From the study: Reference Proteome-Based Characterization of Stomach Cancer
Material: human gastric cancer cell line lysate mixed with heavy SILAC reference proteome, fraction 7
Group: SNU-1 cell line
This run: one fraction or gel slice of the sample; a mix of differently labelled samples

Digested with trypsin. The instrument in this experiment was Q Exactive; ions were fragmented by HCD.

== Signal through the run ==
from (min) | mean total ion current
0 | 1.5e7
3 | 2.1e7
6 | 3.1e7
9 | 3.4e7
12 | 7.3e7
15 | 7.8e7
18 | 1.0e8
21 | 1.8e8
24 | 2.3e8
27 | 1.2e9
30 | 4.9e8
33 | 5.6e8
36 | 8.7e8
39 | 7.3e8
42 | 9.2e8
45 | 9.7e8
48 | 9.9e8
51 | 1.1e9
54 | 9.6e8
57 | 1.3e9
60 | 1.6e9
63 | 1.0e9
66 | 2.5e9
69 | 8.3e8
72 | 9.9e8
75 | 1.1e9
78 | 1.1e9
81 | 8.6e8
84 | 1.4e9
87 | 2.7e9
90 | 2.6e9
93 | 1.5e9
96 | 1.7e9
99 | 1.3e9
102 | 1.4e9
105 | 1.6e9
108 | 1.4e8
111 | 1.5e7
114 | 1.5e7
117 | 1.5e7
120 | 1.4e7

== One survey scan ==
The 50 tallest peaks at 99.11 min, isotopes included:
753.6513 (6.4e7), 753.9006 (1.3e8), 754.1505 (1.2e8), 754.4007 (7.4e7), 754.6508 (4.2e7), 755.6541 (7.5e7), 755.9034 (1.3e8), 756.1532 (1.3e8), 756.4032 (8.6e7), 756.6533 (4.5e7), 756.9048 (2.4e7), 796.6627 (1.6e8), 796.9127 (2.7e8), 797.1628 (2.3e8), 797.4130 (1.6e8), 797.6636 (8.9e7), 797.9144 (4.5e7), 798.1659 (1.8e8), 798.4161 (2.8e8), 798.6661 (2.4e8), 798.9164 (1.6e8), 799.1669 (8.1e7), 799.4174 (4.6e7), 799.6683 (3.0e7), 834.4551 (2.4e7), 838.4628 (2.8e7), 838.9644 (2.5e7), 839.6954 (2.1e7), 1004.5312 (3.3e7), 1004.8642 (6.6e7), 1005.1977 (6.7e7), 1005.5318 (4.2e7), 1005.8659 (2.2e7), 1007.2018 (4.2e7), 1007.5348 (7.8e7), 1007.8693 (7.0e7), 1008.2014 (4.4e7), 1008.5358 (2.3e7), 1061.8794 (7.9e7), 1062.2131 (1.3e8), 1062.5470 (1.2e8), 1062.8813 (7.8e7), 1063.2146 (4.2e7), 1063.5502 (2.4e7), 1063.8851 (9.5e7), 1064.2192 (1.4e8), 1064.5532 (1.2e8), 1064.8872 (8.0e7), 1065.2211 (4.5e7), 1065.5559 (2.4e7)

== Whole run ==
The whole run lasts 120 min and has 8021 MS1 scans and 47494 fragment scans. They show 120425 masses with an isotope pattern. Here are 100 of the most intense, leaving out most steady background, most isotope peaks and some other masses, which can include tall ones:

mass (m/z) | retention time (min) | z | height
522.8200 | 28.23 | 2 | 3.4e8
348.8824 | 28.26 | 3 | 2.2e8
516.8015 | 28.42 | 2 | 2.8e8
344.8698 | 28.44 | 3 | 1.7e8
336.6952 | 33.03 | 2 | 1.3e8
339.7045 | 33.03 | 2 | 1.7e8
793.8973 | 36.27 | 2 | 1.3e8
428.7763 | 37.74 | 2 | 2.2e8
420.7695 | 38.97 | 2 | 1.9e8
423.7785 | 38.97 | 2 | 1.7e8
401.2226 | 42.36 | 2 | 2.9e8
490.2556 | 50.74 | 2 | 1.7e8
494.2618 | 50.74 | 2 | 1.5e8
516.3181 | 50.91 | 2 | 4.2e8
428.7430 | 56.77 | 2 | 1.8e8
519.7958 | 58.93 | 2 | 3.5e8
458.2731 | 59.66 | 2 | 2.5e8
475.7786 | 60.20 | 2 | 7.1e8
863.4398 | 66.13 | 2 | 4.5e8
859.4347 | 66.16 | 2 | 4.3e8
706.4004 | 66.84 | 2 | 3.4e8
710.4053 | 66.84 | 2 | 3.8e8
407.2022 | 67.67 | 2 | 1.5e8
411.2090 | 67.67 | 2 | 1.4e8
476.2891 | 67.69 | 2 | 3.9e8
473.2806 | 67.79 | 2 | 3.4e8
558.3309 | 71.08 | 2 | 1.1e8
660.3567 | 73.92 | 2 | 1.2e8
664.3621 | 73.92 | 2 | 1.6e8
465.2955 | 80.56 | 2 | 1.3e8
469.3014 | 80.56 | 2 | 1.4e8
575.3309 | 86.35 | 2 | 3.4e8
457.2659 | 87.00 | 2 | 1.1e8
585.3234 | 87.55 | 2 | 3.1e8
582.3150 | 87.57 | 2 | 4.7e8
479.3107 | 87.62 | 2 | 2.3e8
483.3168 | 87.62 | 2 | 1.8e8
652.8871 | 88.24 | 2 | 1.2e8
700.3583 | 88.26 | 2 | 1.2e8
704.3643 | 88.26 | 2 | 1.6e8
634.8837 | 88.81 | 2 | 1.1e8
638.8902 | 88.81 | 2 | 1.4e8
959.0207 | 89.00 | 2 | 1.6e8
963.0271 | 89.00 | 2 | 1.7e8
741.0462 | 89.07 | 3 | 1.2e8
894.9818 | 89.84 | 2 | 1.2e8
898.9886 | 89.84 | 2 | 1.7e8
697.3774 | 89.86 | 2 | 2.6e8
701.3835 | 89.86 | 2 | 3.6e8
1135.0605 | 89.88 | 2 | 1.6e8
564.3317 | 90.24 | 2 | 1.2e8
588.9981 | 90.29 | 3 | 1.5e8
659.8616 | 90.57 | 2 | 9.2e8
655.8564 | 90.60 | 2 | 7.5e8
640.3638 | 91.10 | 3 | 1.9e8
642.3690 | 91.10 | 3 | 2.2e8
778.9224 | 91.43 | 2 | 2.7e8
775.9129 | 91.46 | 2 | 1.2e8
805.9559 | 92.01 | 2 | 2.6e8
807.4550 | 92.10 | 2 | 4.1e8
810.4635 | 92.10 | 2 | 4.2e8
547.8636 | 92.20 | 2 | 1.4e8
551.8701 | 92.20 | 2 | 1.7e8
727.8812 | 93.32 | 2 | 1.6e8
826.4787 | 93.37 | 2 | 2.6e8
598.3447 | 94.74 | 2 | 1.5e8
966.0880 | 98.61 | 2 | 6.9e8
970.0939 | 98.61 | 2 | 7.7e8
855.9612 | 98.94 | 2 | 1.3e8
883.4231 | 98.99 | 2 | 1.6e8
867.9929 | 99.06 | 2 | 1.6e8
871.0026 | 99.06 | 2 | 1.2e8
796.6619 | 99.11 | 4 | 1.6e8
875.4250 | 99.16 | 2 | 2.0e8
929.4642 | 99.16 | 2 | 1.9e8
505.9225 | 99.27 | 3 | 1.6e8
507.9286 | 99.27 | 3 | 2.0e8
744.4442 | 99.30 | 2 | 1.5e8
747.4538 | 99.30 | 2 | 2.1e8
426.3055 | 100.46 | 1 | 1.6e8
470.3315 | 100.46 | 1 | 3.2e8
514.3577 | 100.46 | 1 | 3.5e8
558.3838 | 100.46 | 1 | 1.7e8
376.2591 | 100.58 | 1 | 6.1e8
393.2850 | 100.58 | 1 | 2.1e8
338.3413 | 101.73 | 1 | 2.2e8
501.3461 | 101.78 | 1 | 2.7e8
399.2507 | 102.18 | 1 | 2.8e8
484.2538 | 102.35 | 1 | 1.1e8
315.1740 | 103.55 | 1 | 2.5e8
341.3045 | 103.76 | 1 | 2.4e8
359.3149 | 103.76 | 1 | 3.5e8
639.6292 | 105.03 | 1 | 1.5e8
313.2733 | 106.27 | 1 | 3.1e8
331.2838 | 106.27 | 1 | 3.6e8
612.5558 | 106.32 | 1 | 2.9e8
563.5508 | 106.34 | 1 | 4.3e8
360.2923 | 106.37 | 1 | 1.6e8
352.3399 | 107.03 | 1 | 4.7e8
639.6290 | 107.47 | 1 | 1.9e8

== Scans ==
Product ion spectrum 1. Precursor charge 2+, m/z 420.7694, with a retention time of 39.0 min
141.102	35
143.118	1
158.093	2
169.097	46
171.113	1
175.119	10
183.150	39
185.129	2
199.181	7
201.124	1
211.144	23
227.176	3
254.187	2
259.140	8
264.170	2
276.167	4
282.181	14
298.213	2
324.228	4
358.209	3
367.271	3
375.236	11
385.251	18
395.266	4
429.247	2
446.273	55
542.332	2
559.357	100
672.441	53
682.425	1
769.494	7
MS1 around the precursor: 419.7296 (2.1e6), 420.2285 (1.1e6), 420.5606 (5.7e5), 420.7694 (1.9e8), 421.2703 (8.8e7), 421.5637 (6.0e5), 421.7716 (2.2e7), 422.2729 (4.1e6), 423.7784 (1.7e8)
Marked peaks:
ion	m/z
y1	175.119
y2	276.167
y3	375.236
y4	446.273
y5	559.357
y6	672.441
y7	769.494
y7(2+)	385.251
b2	169.097
b3	282.181
b4	395.266
y1-NH3	158.093
y2-NH3	259.140
y3-NH3	358.209
y4-NH3	429.247
y5-NH3	542.332
b3-H2O	264.170
a2	141.102
a3	254.187
a4	367.271
AV-CO internal	143.118
AV internal	171.113
PI-CO internal	183.150
IA internal	185.129
II-CO internal	199.181
VT internal	201.124
PI internal	211.144
II internal	227.176
IIA internal	298.213
PII internal	324.228
ID: APIIAVTR
Confidence in the match: almost certain
Source protein: Pyruvate kinase PKM (PKM, P14618)

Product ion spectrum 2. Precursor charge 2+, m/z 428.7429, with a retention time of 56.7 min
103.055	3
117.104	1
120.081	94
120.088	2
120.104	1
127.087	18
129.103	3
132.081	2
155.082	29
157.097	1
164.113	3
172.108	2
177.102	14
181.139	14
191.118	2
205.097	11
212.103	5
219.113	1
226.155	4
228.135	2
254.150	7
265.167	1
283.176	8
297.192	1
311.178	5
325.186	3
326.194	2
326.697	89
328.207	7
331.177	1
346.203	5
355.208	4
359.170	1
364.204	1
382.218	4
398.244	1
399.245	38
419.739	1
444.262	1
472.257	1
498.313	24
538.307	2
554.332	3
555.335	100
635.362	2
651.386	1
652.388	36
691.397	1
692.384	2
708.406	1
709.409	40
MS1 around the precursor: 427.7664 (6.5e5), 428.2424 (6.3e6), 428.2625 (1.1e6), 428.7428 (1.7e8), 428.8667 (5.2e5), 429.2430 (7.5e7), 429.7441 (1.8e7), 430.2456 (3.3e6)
Marked peaks:
ion	m/z
y1	181.139
y2	328.207
y3	399.245
y4	498.313
y5	555.335
y6	652.388
y6(2+)	326.697
y7	709.409
y7(2+)	355.208
b2	205.097
b4	359.170
y1-NH3	164.113
y2-NH3	311.178
y3-NH3	382.218
y5-NH3	538.307
y6-NH3	635.362
y7-NH3	692.384
a2	177.102
a4	331.177
prec-H2O(2+)	419.739
GP-CO internal	127.087
GV-CO internal	129.103
GP internal	155.082
GV internal	157.097
AF-CO internal	191.118
GPG internal	212.103
AF internal	219.113
GVA internal	228.135
PGV internal	254.150
PGVA internal	325.186
PGVAF internal	472.257
imm. F	120.081
ID: FGPGVAFR(+6.02)
Confidence in the match: almost certain
Source protein: Keratin, type I cytoskeletal 19 (KRT19, P08727) (or a close relative)

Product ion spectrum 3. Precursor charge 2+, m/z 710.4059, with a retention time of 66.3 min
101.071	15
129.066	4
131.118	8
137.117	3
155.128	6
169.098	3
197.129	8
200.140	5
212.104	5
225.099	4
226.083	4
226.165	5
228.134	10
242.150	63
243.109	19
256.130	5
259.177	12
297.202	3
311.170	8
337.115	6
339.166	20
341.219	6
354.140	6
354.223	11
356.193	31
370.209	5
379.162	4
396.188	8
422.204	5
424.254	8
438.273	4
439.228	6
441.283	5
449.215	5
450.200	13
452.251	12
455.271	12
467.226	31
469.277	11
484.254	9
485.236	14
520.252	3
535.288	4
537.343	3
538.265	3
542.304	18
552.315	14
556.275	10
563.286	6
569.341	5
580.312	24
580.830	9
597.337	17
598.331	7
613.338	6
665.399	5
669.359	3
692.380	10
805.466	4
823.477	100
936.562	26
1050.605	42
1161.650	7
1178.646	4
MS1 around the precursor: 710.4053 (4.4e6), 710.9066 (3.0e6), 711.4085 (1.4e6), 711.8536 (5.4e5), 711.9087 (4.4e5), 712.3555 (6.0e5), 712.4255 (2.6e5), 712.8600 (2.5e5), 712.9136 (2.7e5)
Marked peaks:
ion	m/z
y1	155.128
y2	226.165
y3	297.202
y4	354.223
y5	455.271
y6	542.304
y7	613.338
y9	823.477
y10	936.562
y11	1050.605
b2	129.066
b3	242.150
b4	370.209
b5	484.254
b6	597.337
y1-H2O	137.117
y8-H2O	692.380
y9-H2O	805.466
y12-H2O(2+)	580.830
b5-NH3	467.226
b6-NH3	580.312
a2	101.071
a6	569.341
PA internal	169.098
NI-CO internal	200.140
NI internal	228.134
QN internal	243.109
PAS internal	256.130
NII internal	341.219
LQN internal	356.193
NIIP internal	438.273
LQNI internal	469.277
PASTGA internal	485.236
ID: GALQNIIPASTGAAK(+8.01)
Confidence in the match: almost certain
Source protein: Glyceraldehyde-3-phosphate dehydrogenase (GAPDH, P04406)

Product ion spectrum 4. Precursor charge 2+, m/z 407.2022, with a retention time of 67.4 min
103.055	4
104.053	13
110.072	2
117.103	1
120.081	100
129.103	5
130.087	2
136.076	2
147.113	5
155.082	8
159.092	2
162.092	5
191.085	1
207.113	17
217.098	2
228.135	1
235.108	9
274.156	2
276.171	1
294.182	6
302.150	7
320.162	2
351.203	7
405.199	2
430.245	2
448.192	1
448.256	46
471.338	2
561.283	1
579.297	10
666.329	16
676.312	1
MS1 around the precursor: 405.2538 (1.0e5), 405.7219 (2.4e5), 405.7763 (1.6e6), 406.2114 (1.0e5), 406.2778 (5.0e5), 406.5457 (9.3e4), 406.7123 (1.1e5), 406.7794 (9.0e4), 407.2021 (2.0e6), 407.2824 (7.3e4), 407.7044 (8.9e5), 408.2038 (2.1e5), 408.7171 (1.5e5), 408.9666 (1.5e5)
Marked peaks:
ion	m/z
y1	147.113
y2	294.182
y3	351.203
y4	448.256
y5	579.297
y6	666.329
b2	235.108
y1-H2O	129.103
y1-NH3	130.087
y2-H2O	276.171
y4-H2O	430.245
b2-H2O	217.098
a2	207.113
PG internal	155.082
PGF internal	302.150
imm. M	104.053
imm. F	120.081
ID: FSMPGFK
Confidence in the match: almost certain
Source protein: Neuroblast differentiation-associated protein AHNAK (AHNAK, Q09666)

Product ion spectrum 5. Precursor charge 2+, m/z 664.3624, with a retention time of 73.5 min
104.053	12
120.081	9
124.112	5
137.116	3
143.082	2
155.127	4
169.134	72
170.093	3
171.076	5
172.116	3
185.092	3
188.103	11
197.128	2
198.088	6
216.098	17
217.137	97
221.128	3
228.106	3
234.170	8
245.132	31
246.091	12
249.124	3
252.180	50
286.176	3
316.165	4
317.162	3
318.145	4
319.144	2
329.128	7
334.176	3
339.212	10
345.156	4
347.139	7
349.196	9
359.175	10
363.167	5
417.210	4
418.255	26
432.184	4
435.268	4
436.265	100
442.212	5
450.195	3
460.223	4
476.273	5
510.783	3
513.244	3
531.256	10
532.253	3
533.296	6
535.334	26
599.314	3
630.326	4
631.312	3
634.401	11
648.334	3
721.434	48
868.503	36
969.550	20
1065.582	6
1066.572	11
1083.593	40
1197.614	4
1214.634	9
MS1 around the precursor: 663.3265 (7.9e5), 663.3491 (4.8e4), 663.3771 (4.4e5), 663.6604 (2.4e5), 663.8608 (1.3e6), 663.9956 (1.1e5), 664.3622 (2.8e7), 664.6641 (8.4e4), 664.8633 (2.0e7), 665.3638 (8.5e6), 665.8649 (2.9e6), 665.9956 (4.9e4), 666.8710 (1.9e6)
Marked peaks:
ion	m/z
y1	155.127
y2	252.180
y3	339.212
y4	436.265
y5	535.334
y6	634.401
y7	721.434
y8	868.503
y9	969.550
y10	1083.593
y11	1214.634
b2	245.132
b3	359.175
b4	460.223
y1-H2O	137.116
y2-H2O	234.170
y4-H2O	418.255
y9-H2O(2+)	476.273
y10-H2O	1065.582
y10-NH3	1066.572
y10-H2O(2+)	533.296
y11-NH3	1197.614
b4-H2O	442.212
a2	217.137
VP-CO internal	169.134
PS internal	185.092
NT-CO internal	188.103
VP internal	197.128
NT-H2O internal	198.088
NT internal	216.098
TF-CO internal	221.128
MN internal	246.091
TF internal	249.124
SVV internal	286.176
FSV-H2O internal	316.165
MNT-H2O internal	329.128
FSV internal	334.176
NTF-H2O internal	345.156
MNT internal	347.139
NTF internal	363.167
NTFS internal	450.195
imm. M	104.053
imm. F	120.081
ID: IMNTFSVVPSPK(+8.01)
Confidence in the match: almost certain
Source protein: Tubulin beta-4B chain (TUBB4B, P68371) (or a close relative)

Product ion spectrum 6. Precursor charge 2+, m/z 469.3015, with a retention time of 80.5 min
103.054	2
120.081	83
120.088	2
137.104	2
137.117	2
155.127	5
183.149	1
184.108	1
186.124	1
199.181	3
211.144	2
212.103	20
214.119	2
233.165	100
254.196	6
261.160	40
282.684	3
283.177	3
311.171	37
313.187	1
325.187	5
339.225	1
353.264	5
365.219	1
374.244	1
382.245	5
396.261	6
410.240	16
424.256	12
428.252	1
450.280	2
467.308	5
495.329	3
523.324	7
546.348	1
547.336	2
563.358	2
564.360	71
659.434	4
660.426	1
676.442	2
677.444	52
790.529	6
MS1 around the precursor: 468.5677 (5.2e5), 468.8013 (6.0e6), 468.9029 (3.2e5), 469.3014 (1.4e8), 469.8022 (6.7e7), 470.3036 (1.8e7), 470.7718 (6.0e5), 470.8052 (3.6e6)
Marked peaks:
ion	m/z
y1	155.127
y2	254.196
y3	353.264
y4	467.308
y5	564.360
y5(2+)	282.684
y6	677.444
y6(2+)	339.225
y7	790.529
b2	261.160
b3	374.244
y1-H2O	137.117
y4-NH3	450.280
y5-NH3	547.336
a2	233.165
IP-CO internal	183.149
PN-CO internal	184.108
NV-CO internal	186.124
IP internal	211.144
PN internal	212.103
NV internal	214.119
PNV internal	311.171
NVV internal	313.187
IPN internal	325.187
PNVV internal	410.240
IPNV internal	424.256
imm. F	120.081
ID: FIIPNVVK(+8.01)
Confidence in the match: almost certain
Source protein: L-lactate dehydrogenase A chain (LDHA, P00338)

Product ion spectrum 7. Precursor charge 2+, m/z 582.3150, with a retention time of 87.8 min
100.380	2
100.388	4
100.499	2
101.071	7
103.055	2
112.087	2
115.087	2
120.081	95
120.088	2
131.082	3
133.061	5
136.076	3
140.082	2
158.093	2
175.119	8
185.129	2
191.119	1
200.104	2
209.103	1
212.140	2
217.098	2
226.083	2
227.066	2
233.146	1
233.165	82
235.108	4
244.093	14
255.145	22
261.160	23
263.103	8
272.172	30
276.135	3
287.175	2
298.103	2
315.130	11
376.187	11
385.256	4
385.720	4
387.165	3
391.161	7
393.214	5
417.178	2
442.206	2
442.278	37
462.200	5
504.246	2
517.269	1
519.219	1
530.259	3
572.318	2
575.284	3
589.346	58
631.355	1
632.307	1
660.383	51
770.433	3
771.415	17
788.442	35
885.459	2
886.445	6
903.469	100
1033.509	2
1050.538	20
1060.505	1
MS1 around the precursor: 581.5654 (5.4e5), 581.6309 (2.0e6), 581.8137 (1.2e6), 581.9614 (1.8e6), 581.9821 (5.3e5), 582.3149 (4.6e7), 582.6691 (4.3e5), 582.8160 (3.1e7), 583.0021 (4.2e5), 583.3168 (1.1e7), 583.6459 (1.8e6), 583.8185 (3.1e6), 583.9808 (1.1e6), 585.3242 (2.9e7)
Marked peaks:
ion	m/z
y1	175.119
y2	272.172
y3	385.256
y4	442.278
y5	589.346
y6	660.383
y7	788.442
y8	903.469
y9	1050.538
b2	261.160
b3	376.187
b4	504.246
b5	575.284
y1-NH3	158.093
y2-NH3	255.145
y5-NH3	572.318
y7-NH3	771.415
y8-H2O	885.459
y8-NH3	886.445
y9-NH3	1033.509
a2	233.165
QA internal	200.104
FD-CO internal	235.108
DQ internal	244.093
FD internal	263.103
AFG internal	276.135
DQA internal	315.130
FDQ internal	391.161
FDQA internal	462.200
imm. Q	101.071
imm. R-NH3	112.087
imm. F	120.081
ID: LFDQAFGLPR
Confidence in the match: almost certain
Source protein: Heat shock protein beta-1 (HSPB1, P04792)

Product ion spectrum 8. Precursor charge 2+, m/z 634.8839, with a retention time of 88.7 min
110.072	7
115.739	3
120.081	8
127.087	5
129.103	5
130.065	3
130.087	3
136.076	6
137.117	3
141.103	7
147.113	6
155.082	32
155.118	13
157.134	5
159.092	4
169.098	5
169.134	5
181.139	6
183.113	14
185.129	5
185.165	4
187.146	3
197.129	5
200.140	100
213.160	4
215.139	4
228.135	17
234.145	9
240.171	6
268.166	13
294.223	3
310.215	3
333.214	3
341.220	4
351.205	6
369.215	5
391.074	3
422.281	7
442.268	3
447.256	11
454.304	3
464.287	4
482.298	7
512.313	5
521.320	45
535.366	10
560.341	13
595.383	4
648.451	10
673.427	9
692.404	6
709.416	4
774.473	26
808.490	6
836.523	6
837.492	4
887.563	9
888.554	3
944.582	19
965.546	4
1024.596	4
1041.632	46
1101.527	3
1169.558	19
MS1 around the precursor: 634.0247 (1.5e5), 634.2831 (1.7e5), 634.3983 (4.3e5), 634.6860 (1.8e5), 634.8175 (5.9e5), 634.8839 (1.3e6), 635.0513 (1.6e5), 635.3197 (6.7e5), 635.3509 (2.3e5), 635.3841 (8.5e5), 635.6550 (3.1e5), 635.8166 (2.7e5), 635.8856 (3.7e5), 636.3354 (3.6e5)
Marked peaks:
ion	m/z
y1	147.113
y2	234.145
y3	333.214
y4	447.256
y5	560.341
y6	673.427
y7	774.473
y8	887.563
y9	944.582
y10	1041.632
y10(2+)	521.320
b2	228.135
y1-H2O	129.103
y1-NH3	130.087
y10-H2O(2+)	512.313
b7-NH3	692.404
a2	200.140
PG-CO internal	127.087
PG internal	155.082
IT-CO internal	187.146
IT-H2O internal	197.129
IT internal	215.139
IPG internal	268.166
LLN internal	341.220
PGIT internal	369.215
TLLN internal	442.268
PGITL internal	482.298
PGITLL internal	595.383
ID: NIPGITLLNVSK
Confidence in the match: almost certain
Source protein: Large ribosomal subunit protein uL4 (RPL4, P36578)

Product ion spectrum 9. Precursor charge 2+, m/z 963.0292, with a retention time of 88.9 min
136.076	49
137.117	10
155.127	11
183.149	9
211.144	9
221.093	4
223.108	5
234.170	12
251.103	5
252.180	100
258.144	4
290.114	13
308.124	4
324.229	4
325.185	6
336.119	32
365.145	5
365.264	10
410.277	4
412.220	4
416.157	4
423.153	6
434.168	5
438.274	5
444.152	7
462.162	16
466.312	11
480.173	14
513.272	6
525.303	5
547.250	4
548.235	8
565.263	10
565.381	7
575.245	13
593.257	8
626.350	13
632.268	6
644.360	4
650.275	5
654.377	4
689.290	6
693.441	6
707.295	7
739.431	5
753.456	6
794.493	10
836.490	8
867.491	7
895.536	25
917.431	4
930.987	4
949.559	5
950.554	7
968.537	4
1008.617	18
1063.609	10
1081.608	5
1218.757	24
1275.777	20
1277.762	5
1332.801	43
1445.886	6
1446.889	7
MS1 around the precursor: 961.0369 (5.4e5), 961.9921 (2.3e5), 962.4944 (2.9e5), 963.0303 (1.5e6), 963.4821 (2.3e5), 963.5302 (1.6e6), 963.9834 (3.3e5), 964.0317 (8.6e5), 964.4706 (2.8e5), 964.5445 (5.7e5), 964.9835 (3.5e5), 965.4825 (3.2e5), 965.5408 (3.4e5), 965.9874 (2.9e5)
Marked peaks:
ion	m/z
y1	155.127
y2	252.180
y3	365.264
y4	466.312
y5	565.381
y6	693.441
y7	794.493
y8	895.536
y9	1008.617
y11	1218.757
y12	1275.777
y13	1332.801
y14	1445.886
b3	308.124
b4	365.145
b5	480.173
b6	593.257
b7	650.275
b8	707.295
b10	917.431
y1-H2O	137.117
y2-H2O	234.170
b3-H2O	290.114
b5-H2O	462.162
b6-H2O	575.245
b7-H2O	632.268
b8-H2O	689.290
a6	565.263
PI-CO internal	183.149
PI internal	211.144
YG internal	221.093
SY-CO internal	223.108
SY internal	251.103
PII internal	324.229
LGGP internal	325.185
YGD internal	336.119
SYGD internal	423.153
imm. Y	136.076
y14 13C	1446.889
ID: GSYGDLGGPIITTQVTIPK(+8.01)
Confidence in the match: almost certain
Source protein: Heterogeneous nuclear ribonucleoprotein K (HNRNPK, P61978)

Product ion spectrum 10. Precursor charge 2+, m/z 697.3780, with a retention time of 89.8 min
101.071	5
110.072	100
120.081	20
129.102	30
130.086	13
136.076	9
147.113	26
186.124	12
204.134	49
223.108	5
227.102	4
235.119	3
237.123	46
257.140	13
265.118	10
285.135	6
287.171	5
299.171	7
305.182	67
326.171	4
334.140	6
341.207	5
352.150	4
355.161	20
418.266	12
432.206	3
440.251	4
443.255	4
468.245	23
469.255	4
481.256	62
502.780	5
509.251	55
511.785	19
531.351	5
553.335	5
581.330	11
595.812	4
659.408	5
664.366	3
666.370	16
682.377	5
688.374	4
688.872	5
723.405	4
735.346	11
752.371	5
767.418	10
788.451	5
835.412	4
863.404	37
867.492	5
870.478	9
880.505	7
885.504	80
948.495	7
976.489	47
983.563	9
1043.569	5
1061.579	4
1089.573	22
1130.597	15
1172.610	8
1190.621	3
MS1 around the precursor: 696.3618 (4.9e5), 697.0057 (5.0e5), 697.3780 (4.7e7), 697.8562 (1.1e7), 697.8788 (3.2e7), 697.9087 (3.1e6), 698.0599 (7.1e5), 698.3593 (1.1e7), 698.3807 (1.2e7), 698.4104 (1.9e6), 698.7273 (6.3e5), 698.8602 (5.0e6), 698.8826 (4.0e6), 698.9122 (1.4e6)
Marked peaks:
ion	m/z
y1	147.113
y2	204.134
y3	305.182
y4	418.266
y5	531.351
y6	659.408
y7	788.451
y8	885.504
y8(2+)	443.255
y9(2+)	511.785
b4	509.251
b6	735.346
b7	863.404
b7(2+)	432.206
b8	976.489
b9	1089.573
b10	1190.621
b10(2+)	595.812
y1-H2O	129.102
y1-NH3	130.086
y2-H2O	186.124
y3-H2O	287.171
y8-H2O	867.492
y9-H2O(2+)	502.780
b3-NH3	355.161
b10-H2O	1172.610
a4	481.256
a7	835.412
a8	948.495
a9	1061.579
prec-H2O(2+)	688.374
PE internal	227.102
HP internal	235.119
FH-CO internal	257.140
FH internal	285.135
PEQL internal	468.245
PEQLI internal	581.330
PEQLIT internal	682.377
imm. Q	101.071
imm. H	110.072
imm. F	120.081
prec-H2O(2+) 13C	688.872
ID: (-17.03)-QLFHPEQLITGK
Confidence in the match: more likely than not
Lower-ranked matches: (-17.03)-QIFHPEQLITGK (less likely)
Source protein: Tubulin alpha-1B chain (TUBA1B, P68363) (or a close relative)

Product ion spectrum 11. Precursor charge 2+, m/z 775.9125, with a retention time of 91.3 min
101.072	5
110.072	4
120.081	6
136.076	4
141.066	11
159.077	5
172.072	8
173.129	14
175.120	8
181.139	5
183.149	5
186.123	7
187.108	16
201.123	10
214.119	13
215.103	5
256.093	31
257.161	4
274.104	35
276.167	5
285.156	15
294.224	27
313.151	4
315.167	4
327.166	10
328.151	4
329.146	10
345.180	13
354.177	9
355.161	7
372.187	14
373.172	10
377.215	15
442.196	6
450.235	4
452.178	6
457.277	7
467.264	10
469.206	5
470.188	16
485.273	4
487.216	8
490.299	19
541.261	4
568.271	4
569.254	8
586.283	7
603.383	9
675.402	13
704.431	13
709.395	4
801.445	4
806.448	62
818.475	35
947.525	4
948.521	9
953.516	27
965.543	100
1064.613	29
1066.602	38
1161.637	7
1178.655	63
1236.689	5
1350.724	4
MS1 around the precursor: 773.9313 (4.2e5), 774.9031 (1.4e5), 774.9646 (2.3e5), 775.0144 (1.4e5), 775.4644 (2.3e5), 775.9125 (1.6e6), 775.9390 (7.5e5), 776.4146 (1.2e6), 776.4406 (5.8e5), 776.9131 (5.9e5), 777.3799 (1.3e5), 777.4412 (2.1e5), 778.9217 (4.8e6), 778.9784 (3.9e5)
Marked peaks:
ion	m/z
y1	175.120
y2	276.167
y3	377.215
y4	490.299
y5	603.383
y6	704.431
y7	818.475
y8	965.543
y9	1064.613
y10	1178.655
b2	159.077
b3	274.104
b4	373.172
b5	487.216
b6	586.283
y7-NH3	801.445
y8-H2O	947.525
y8-NH3	948.521
y10-NH3	1161.637
b2-H2O	141.066
b3-H2O	256.093
b4-H2O	355.161
b5-H2O	469.206
b5-NH3	470.188
b6-H2O	568.271
b6-NH3	569.254
a4	345.180
VN-CO internal	186.123
DV-CO internal	187.108
VN internal	214.119
DV internal	215.103
DVN internal	329.146
imm. F	120.081
ID: GTDVNVFNTILTTR
Confidence in the match: almost certain
Source protein: Annexin A1 (ANXA1, P04083)

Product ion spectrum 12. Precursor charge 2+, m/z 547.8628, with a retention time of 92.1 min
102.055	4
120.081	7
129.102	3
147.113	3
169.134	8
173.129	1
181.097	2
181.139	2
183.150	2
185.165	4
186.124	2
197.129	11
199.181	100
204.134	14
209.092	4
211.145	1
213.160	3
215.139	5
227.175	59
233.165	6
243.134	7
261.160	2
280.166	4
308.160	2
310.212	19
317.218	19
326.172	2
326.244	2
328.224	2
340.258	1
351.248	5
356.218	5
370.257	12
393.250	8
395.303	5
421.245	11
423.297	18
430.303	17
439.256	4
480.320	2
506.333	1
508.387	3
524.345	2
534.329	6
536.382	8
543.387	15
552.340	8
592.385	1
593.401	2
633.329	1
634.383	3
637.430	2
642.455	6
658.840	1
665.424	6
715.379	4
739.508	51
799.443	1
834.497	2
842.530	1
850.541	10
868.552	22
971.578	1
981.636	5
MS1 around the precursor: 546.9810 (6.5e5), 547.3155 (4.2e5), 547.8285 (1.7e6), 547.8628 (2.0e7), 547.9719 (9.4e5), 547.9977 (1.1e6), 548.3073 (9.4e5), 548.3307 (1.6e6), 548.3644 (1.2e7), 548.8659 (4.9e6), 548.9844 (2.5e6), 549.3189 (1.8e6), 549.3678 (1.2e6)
Marked peaks:
ion	m/z
y1	147.113
y2	204.134
y3	317.218
y4	430.303
y5	543.387
y6	642.455
y7	739.508
y7(2+)	370.257
y8	868.552
y9	981.636
b2	227.175
b3	356.218
b5	552.340
b6	665.424
y1-H2O	129.102
y2-H2O	186.124
y8-H2O	850.541
b5-H2O	534.329
a2	199.181
a3	328.224
a5	524.345
a6	637.430
PV-CO internal	169.134
VL-CO internal	185.165
PV internal	197.129
VL internal	213.160
LE-CO internal	215.139
LE internal	243.134
EPV-H2O internal	308.160
PVL internal	310.212
EPV internal	326.172
VLL internal	326.244
LLL internal	340.258
PVLL internal	423.297
LEPV internal	439.256
PVLLL internal	536.382
PVLLLG internal	593.401
imm. E	102.055
ID: LLEPVLLLGK
Confidence in the match: almost certain
Source protein: Small ribosomal subunit protein uS9 (RPS16, P62249)

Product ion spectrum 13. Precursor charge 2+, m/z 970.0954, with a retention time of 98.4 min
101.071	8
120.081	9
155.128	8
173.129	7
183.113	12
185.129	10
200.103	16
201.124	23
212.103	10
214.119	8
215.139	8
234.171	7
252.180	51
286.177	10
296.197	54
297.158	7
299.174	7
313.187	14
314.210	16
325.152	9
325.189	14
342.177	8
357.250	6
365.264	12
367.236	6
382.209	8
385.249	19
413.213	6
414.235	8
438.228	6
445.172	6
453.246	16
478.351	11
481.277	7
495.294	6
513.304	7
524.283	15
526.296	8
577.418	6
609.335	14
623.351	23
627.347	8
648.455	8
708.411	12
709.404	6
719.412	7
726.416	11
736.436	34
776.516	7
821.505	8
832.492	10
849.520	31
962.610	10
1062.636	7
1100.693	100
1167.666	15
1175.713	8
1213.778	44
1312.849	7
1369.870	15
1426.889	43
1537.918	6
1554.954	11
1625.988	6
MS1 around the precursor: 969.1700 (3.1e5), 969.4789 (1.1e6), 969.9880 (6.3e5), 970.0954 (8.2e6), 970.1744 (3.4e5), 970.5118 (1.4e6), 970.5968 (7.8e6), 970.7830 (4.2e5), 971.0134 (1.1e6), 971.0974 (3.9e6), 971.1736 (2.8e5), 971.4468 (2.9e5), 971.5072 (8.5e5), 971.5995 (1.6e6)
Marked peaks:
ion	m/z
y1	155.128
y2	252.180
y3	365.264
y4	478.351
y5	577.418
y6	648.455
y7	776.516
y10	1100.693
y11	1213.778
y12	1312.849
y13	1369.870
y14	1426.889
y15	1554.954
y16	1625.988
b2	201.124
b3	314.210
b4	385.249
b5	513.304
b7	627.347
b8	726.416
y2-H2O	234.171
y15-NH3	1537.918
b2-H2O	183.113
b3-H2O	296.197
b4-H2O	367.236
b5-H2O	495.294
b7-H2O	609.335
b8-H2O	708.411
a2	173.129
a4	357.250
IA internal	185.129
AQ internal	200.103
PN internal	212.103
GGV internal	214.119
TI internal	215.139
TIA internal	286.177
QAV internal	299.174
IAQ internal	313.187
LPN internal	325.189
QGGV internal	342.177
TIAQ internal	414.235
PNIQ internal	453.246
PNIQA internal	524.283
PNIQAV internal	623.351
imm. Q	101.071
ID: VTIAQGGVLPNIQAVLLPK(+8.01)
Confidence in the match: almost certain
Source protein: Histone H2AX (H2AX, P16104) (or a close relative)

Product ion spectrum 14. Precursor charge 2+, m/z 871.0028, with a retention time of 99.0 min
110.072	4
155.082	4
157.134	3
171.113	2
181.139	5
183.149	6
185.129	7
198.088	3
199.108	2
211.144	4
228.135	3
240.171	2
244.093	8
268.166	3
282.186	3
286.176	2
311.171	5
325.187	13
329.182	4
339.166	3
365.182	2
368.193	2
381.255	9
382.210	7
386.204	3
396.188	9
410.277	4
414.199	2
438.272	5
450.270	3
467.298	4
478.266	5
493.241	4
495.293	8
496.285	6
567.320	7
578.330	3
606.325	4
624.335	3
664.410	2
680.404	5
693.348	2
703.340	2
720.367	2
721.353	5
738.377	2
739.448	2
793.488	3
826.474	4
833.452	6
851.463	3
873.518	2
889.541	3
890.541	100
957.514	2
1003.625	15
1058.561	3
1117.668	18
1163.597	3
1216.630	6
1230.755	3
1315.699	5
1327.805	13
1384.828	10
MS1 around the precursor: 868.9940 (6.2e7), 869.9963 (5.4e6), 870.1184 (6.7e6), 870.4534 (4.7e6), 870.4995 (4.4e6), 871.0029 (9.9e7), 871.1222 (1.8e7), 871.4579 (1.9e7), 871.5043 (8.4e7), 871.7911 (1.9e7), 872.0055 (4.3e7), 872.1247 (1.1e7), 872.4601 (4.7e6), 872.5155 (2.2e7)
Marked peaks:
ion	m/z
y1	181.139
y2	282.186
y3	381.255
y4	496.285
y5	567.320
y6	680.404
y7	793.488
y8	890.541
y9	1003.625
y10	1117.668
y11	1230.755
y12	1327.805
y12(2+)	664.410
y13	1384.828
b3	244.093
b5	414.199
b7	624.335
b8	738.377
b9	851.463
y8-NH3	873.518
b4-H2O	339.166
b5-H2O	396.188
b6-H2O	493.241
b7-H2O	606.325
b8-H2O	720.367
b8-NH3	721.353
b9-H2O	833.452
a5	386.204
GP internal	155.082
LA-CO internal	157.134
GL internal	171.113
PL-CO internal	183.149
LA internal	185.129
PL internal	211.144
LN internal	228.135
LGP internal	268.166
PLN internal	325.187
GPLN internal	382.210
PLNI internal	438.272
ID: EGGLGPLNIPLLADVTR(+6.02)
Confidence in the match: almost certain
Source protein: Peroxiredoxin-2 (PRDX2, P32119)

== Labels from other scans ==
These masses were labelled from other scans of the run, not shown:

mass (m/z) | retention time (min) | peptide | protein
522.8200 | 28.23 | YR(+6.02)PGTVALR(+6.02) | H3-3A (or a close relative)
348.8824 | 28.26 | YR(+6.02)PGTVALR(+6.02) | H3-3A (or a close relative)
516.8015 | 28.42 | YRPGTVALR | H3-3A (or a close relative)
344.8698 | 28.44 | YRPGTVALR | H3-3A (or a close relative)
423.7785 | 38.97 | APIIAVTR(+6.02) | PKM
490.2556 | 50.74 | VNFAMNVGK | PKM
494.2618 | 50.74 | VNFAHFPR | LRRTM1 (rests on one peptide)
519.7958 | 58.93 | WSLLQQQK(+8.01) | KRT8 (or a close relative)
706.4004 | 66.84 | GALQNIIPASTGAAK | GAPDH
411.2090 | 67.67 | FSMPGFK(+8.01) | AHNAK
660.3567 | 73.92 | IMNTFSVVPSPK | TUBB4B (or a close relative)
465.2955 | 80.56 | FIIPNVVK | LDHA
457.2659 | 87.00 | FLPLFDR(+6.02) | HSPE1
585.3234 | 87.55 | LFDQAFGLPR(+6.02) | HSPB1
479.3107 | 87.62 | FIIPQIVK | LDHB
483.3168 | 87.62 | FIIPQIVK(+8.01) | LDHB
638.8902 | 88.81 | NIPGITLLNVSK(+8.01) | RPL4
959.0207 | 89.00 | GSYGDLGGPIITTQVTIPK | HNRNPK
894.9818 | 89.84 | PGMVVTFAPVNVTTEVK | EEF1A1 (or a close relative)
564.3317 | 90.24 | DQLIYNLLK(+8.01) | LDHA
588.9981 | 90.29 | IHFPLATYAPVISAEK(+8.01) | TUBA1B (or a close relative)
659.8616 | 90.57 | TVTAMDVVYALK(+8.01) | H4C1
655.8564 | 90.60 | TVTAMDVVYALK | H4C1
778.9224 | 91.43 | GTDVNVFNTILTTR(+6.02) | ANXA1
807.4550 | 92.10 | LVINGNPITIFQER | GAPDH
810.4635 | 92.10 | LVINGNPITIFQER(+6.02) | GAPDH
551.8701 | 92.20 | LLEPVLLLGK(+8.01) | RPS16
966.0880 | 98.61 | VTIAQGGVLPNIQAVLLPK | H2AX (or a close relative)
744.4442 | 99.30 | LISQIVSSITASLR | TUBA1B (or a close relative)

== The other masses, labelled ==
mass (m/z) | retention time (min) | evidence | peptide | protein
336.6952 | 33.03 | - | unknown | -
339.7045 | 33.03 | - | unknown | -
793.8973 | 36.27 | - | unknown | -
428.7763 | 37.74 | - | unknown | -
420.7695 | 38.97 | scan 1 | APIIAVTR | PKM
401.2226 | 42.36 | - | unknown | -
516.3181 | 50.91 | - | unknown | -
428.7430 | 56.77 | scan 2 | FGPGVAFR(+6.02) | KRT19 (or a close relative)
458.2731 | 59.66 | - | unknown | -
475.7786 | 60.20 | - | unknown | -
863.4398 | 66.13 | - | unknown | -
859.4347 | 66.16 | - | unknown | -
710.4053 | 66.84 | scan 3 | GALQNIIPASTGAAK(+8.01) | GAPDH
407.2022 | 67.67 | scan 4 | FSMPGFK | AHNAK
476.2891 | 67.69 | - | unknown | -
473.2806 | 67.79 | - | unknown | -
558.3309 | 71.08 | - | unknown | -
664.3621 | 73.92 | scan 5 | IMNTFSVVPSPK(+8.01) | TUBB4B (or a close relative)
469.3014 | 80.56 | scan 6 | FIIPNVVK(+8.01) | LDHA
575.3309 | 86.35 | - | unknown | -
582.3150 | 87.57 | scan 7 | LFDQAFGLPR | HSPB1
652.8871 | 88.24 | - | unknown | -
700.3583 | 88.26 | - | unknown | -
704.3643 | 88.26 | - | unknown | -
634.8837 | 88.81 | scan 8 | NIPGITLLNVSK | RPL4
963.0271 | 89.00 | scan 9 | GSYGDLGGPIITTQVTIPK(+8.01) | HNRNPK
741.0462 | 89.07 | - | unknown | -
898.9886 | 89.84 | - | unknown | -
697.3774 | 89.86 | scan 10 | (-17.03)-QLFHPEQLITGK (I or L uncertain) | TUBA1B (or a close relative)
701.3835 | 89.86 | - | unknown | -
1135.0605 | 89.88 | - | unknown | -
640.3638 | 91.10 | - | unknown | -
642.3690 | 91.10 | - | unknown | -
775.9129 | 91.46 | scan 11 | GTDVNVFNTILTTR | ANXA1
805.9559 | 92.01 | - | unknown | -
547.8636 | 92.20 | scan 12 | LLEPVLLLGK | RPS16
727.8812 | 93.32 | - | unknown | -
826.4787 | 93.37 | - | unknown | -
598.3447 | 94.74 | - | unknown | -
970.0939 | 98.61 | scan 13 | VTIAQGGVLPNIQAVLLPK(+8.01) | H2AX (or a close relative)
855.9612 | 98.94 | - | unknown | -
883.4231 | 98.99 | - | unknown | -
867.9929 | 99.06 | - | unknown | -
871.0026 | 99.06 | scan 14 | EGGLGPLNIPLLADVTR(+6.02) | PRDX2
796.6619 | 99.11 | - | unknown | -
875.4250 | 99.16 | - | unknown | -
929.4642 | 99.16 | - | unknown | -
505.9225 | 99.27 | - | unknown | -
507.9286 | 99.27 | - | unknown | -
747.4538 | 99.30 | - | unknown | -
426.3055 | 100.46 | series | probably a PEG-type polymer or detergent, in a series with steps of C2H4O | -
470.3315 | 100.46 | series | probably a PEG-type polymer or detergent, in a series with steps of C2H4O | -
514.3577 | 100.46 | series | probably a PEG-type polymer or detergent, in a series with steps of C2H4O | -
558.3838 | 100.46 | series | probably a PEG-type polymer or detergent, in a series with steps of C2H4O | -
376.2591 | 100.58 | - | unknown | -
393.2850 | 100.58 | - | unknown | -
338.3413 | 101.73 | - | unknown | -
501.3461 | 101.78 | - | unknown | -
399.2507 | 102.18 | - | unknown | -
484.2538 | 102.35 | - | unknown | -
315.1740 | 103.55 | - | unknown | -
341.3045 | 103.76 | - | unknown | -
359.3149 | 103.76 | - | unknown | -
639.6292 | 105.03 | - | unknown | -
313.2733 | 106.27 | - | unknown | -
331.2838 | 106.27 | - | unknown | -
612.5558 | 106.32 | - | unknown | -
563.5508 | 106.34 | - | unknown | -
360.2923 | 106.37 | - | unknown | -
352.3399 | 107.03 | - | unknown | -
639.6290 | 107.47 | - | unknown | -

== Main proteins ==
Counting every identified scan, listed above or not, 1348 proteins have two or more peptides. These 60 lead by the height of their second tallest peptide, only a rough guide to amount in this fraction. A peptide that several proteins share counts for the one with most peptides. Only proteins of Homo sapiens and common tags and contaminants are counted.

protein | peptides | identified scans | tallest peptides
Histone H2AX (H2AX, P16104) (or a close relative) | 11 | 35 | 7.7e8 6.3e8 1.9e8
Glyceraldehyde-3-phosphate dehydrogenase (GAPDH, P04406) | 25 | 154 | 4.2e8 3.8e8 2.4e8
Pyruvate kinase PKM (PKM, P14618) | 16 | 60 | 1.9e8 1.7e8 1.3e7
Tubulin beta-4B chain (TUBB4B, P68371) | 22 | 103 | 2.5e8 1.6e8 6.5e7
Tubulin alpha-1B chain (TUBA1B, P68363) (or a close relative) | 11 | 52 | 2.6e8 1.5e8 1.5e8
Elongation factor 1-alpha 1 (EEF1A1, P68104) (or a close relative) | 15 | 80 | 2.9e8 1.2e8 4.5e7
L-lactate dehydrogenase A chain (LDHA, P00338) | 9 | 40 | 1.4e8 1.2e8 7.0e7
Histone H4 (H4C1, P62805) | 7 | 62 | 9.2e8 1.1e8 9.3e6
Heat shock protein beta-1 (HSPB1, P04792) | 11 | 50 | 4.7e8 9.2e7 4.0e7
Triosephosphate isomerase (TPI1, P60174) | 5 | 22 | 2.1e8 8.7e7 3.6e7
ADP/ATP translocase 3 (SLC25A6, P12236) | 6 | 23 | 1.4e8 8.4e7 6.1e7
10 kDa heat shock protein, mitochondrial (HSPE1, P61604) | 2 | 18 | 1.1e8 8.1e7
60 kDa heat shock protein, mitochondrial (HSPD1, P10809) | 13 | 44 | 7.4e7 7.3e7 4.8e7
14-3-3 protein zeta/delta (YWHAZ, P63104) | 7 | 15 | 1.2e8 7.3e7 1.1e6
Large ribosomal subunit protein uL30 (RPL7, P18124) | 6 | 21 | 8.6e7 7.1e7 1.4e7
Actin, cytoplasmic 2 (ACTG1, P63261) (or a close relative) | 26 | 120 | 1.8e8 7.0e7 6.1e7
Trypsin (P00761, Sus scrofa), a common contaminant | 6 | 21 | 6.7e7 6.1e7 5.3e6
ATP synthase F(1) complex subunit beta, mitochondrial (ATP5F1B, P06576) | 10 | 30 | 6.4e7 5.8e7 3.5e7
Profilin-1 (PFN1, P07737) | 9 | 28 | 2.5e8 5.6e7 2.8e7
Annexin A1 (ANXA1, P04083) | 4 | 19 | 2.7e8 5.3e7 1.5e7
Alpha-enolase (ENO1, P06733) | 17 | 107 | 5.6e7 5.1e7 4.7e7
Malate dehydrogenase, mitochondrial (MDH2, P40926) | 6 | 31 | 6.7e7 5.1e7 2.5e7
Heterogeneous nuclear ribonucleoproteins A2/B1 (HNRNPA2B1, P22626) | 8 | 28 | 1.0e8 5.1e7 8.2e6
Filamin-B (FLNB, O75369) | 38 | 114 | 5.3e7 5.0e7 2.5e7
Histone H3.3 (H3-3A, P84243) (or a close relative) | 4 | 36 | 3.4e8 5.0e7 4.9e6
Large ribosomal subunit protein eL13 (RPL13, P26373) | 4 | 21 | 7.1e7 5.0e7 3.9e7
Aldehyde dehydrogenase 1A1 (ALDH1A1, P00352) | 6 | 9 | 4.8e7 4.7e7 4.5e7
Elongation factor 2 (EEF2, P13639) | 19 | 75 | 1.1e8 4.6e7 4.2e7
Small ribosomal subunit protein uS13 (RPS18, P62269) | 4 | 17 | 6.3e7 4.6e7 1.1e7
Prohibitin-2 (PHB2, Q99623) | 6 | 23 | 6.4e7 4.5e7 1.3e7
Glucose-6-phosphate isomerase (GPI, P06744) | 11 | 46 | 6.5e7 4.2e7 2.0e7
Small ribosomal subunit protein uS5 (RPS2, P15880) | 5 | 16 | 4.3e7 4.1e7 3.3e6
Fatty acid synthase (FASN, P49327) | 36 | 123 | 5.0e7 4.0e7 3.2e7
Small ribosomal subunit protein uS9 (RPS16, P62249) | 4 | 29 | 1.7e8 4.0e7 2.5e7
Elongation factor 1-gamma (EEF1G, P26641) | 4 | 18 | 6.0e7 4.0e7 9.5e6
Protein disulfide-isomerase A3 (PDIA3, P30101) | 6 | 19 | 8.5e7 3.8e7 3.0e7
Large ribosomal subunit protein uL10 (RPLP0, P05388) | 10 | 29 | 6.1e7 3.7e7 1.4e7
Rab GDP dissociation inhibitor beta (GDI2, P50395) | 5 | 11 | 6.5e7 3.7e7 1.1e7
Phosphoglycerate kinase 1 (PGK1, P00558) | 7 | 51 | 3.8e7 3.6e7 2.6e7
Elongation factor 1-delta (EEF1D, P29692) | 5 | 14 | 5.7e7 3.5e7 1.6e7
Fructose-bisphosphate aldolase A (ALDOA, P04075) | 12 | 66 | 8.0e7 3.4e7 2.2e7
Small ribosomal subunit protein uS8 (RPS15A, P62244) | 3 | 11 | 3.6e7 3.4e7 7.6e6
Heat shock protein HSP 90-alpha (HSP90AA1, P07900) | 17 | 90 | 1.0e8 3.2e7 9.9e6
L-lactate dehydrogenase B chain (LDHB, P07195) | 7 | 26 | 2.3e8 3.2e7 3.0e7
Keratin, type I cytoskeletal 19 (KRT19, P08727) | 14 | 73 | 1.8e8 3.1e7 2.9e7
Heterogeneous nuclear ribonucleoprotein M (HNRNPM, P52272) | 11 | 48 | 7.3e7 3.1e7 2.1e7
Large ribosomal subunit protein uL4 (RPL4, P36578) | 7 | 20 | 1.4e8 3.1e7 1.6e7
Phosphoglycerate mutase 2 (PGAM2, P15259) (or a close relative) | 4 | 19 | 4.6e7 3.1e7 2.4e7
Heterogeneous nuclear ribonucleoprotein K (HNRNPK, P61978) | 8 | 48 | 1.7e8 3.0e7 1.6e7
Heat shock protein 105 kDa (HSPH1, Q92598) | 8 | 31 | 5.2e7 3.0e7 9.2e6
Non-selective voltage-gated ion channel VDAC3 (VDAC3, Q9Y277) | 10 | 26 | 4.8e7 3.0e7 2.0e7
Aspartate aminotransferase, mitochondrial (GOT2, P00505) | 10 | 23 | 3.2e7 3.0e7 2.2e7
Large ribosomal subunit protein eL8 (RPL7A, P62424) | 4 | 16 | 5.7e7 3.0e7 9.0e5
Matrin-3 (MATR3, P43243) | 8 | 39 | 5.2e7 2.9e7 6.2e6
Endoplasmin (HSP90B1, P14625) | 10 | 34 | 5.1e7 2.9e7 2.3e7
Small ribosomal subunit protein uS15 (RPS13, P62277) | 5 | 23 | 5.3e7 2.9e7 1.6e7
Prohibitin 1 (PHB1, P35232) | 4 | 8 | 3.9e7 2.9e7 3.0e6
Large ribosomal subunit protein eL32 (RPL32, P62910) | 4 | 27 | 2.8e7 2.7e7 1.3e7
Puromycin-sensitive aminopeptidase (NPEPPS, P55786) | 12 | 19 | 2.7e7 2.7e7 2.1e7
Cofilin-1 (CFL1, P23528) | 5 | 11 | 4.6e7 2.7e7 3.0e6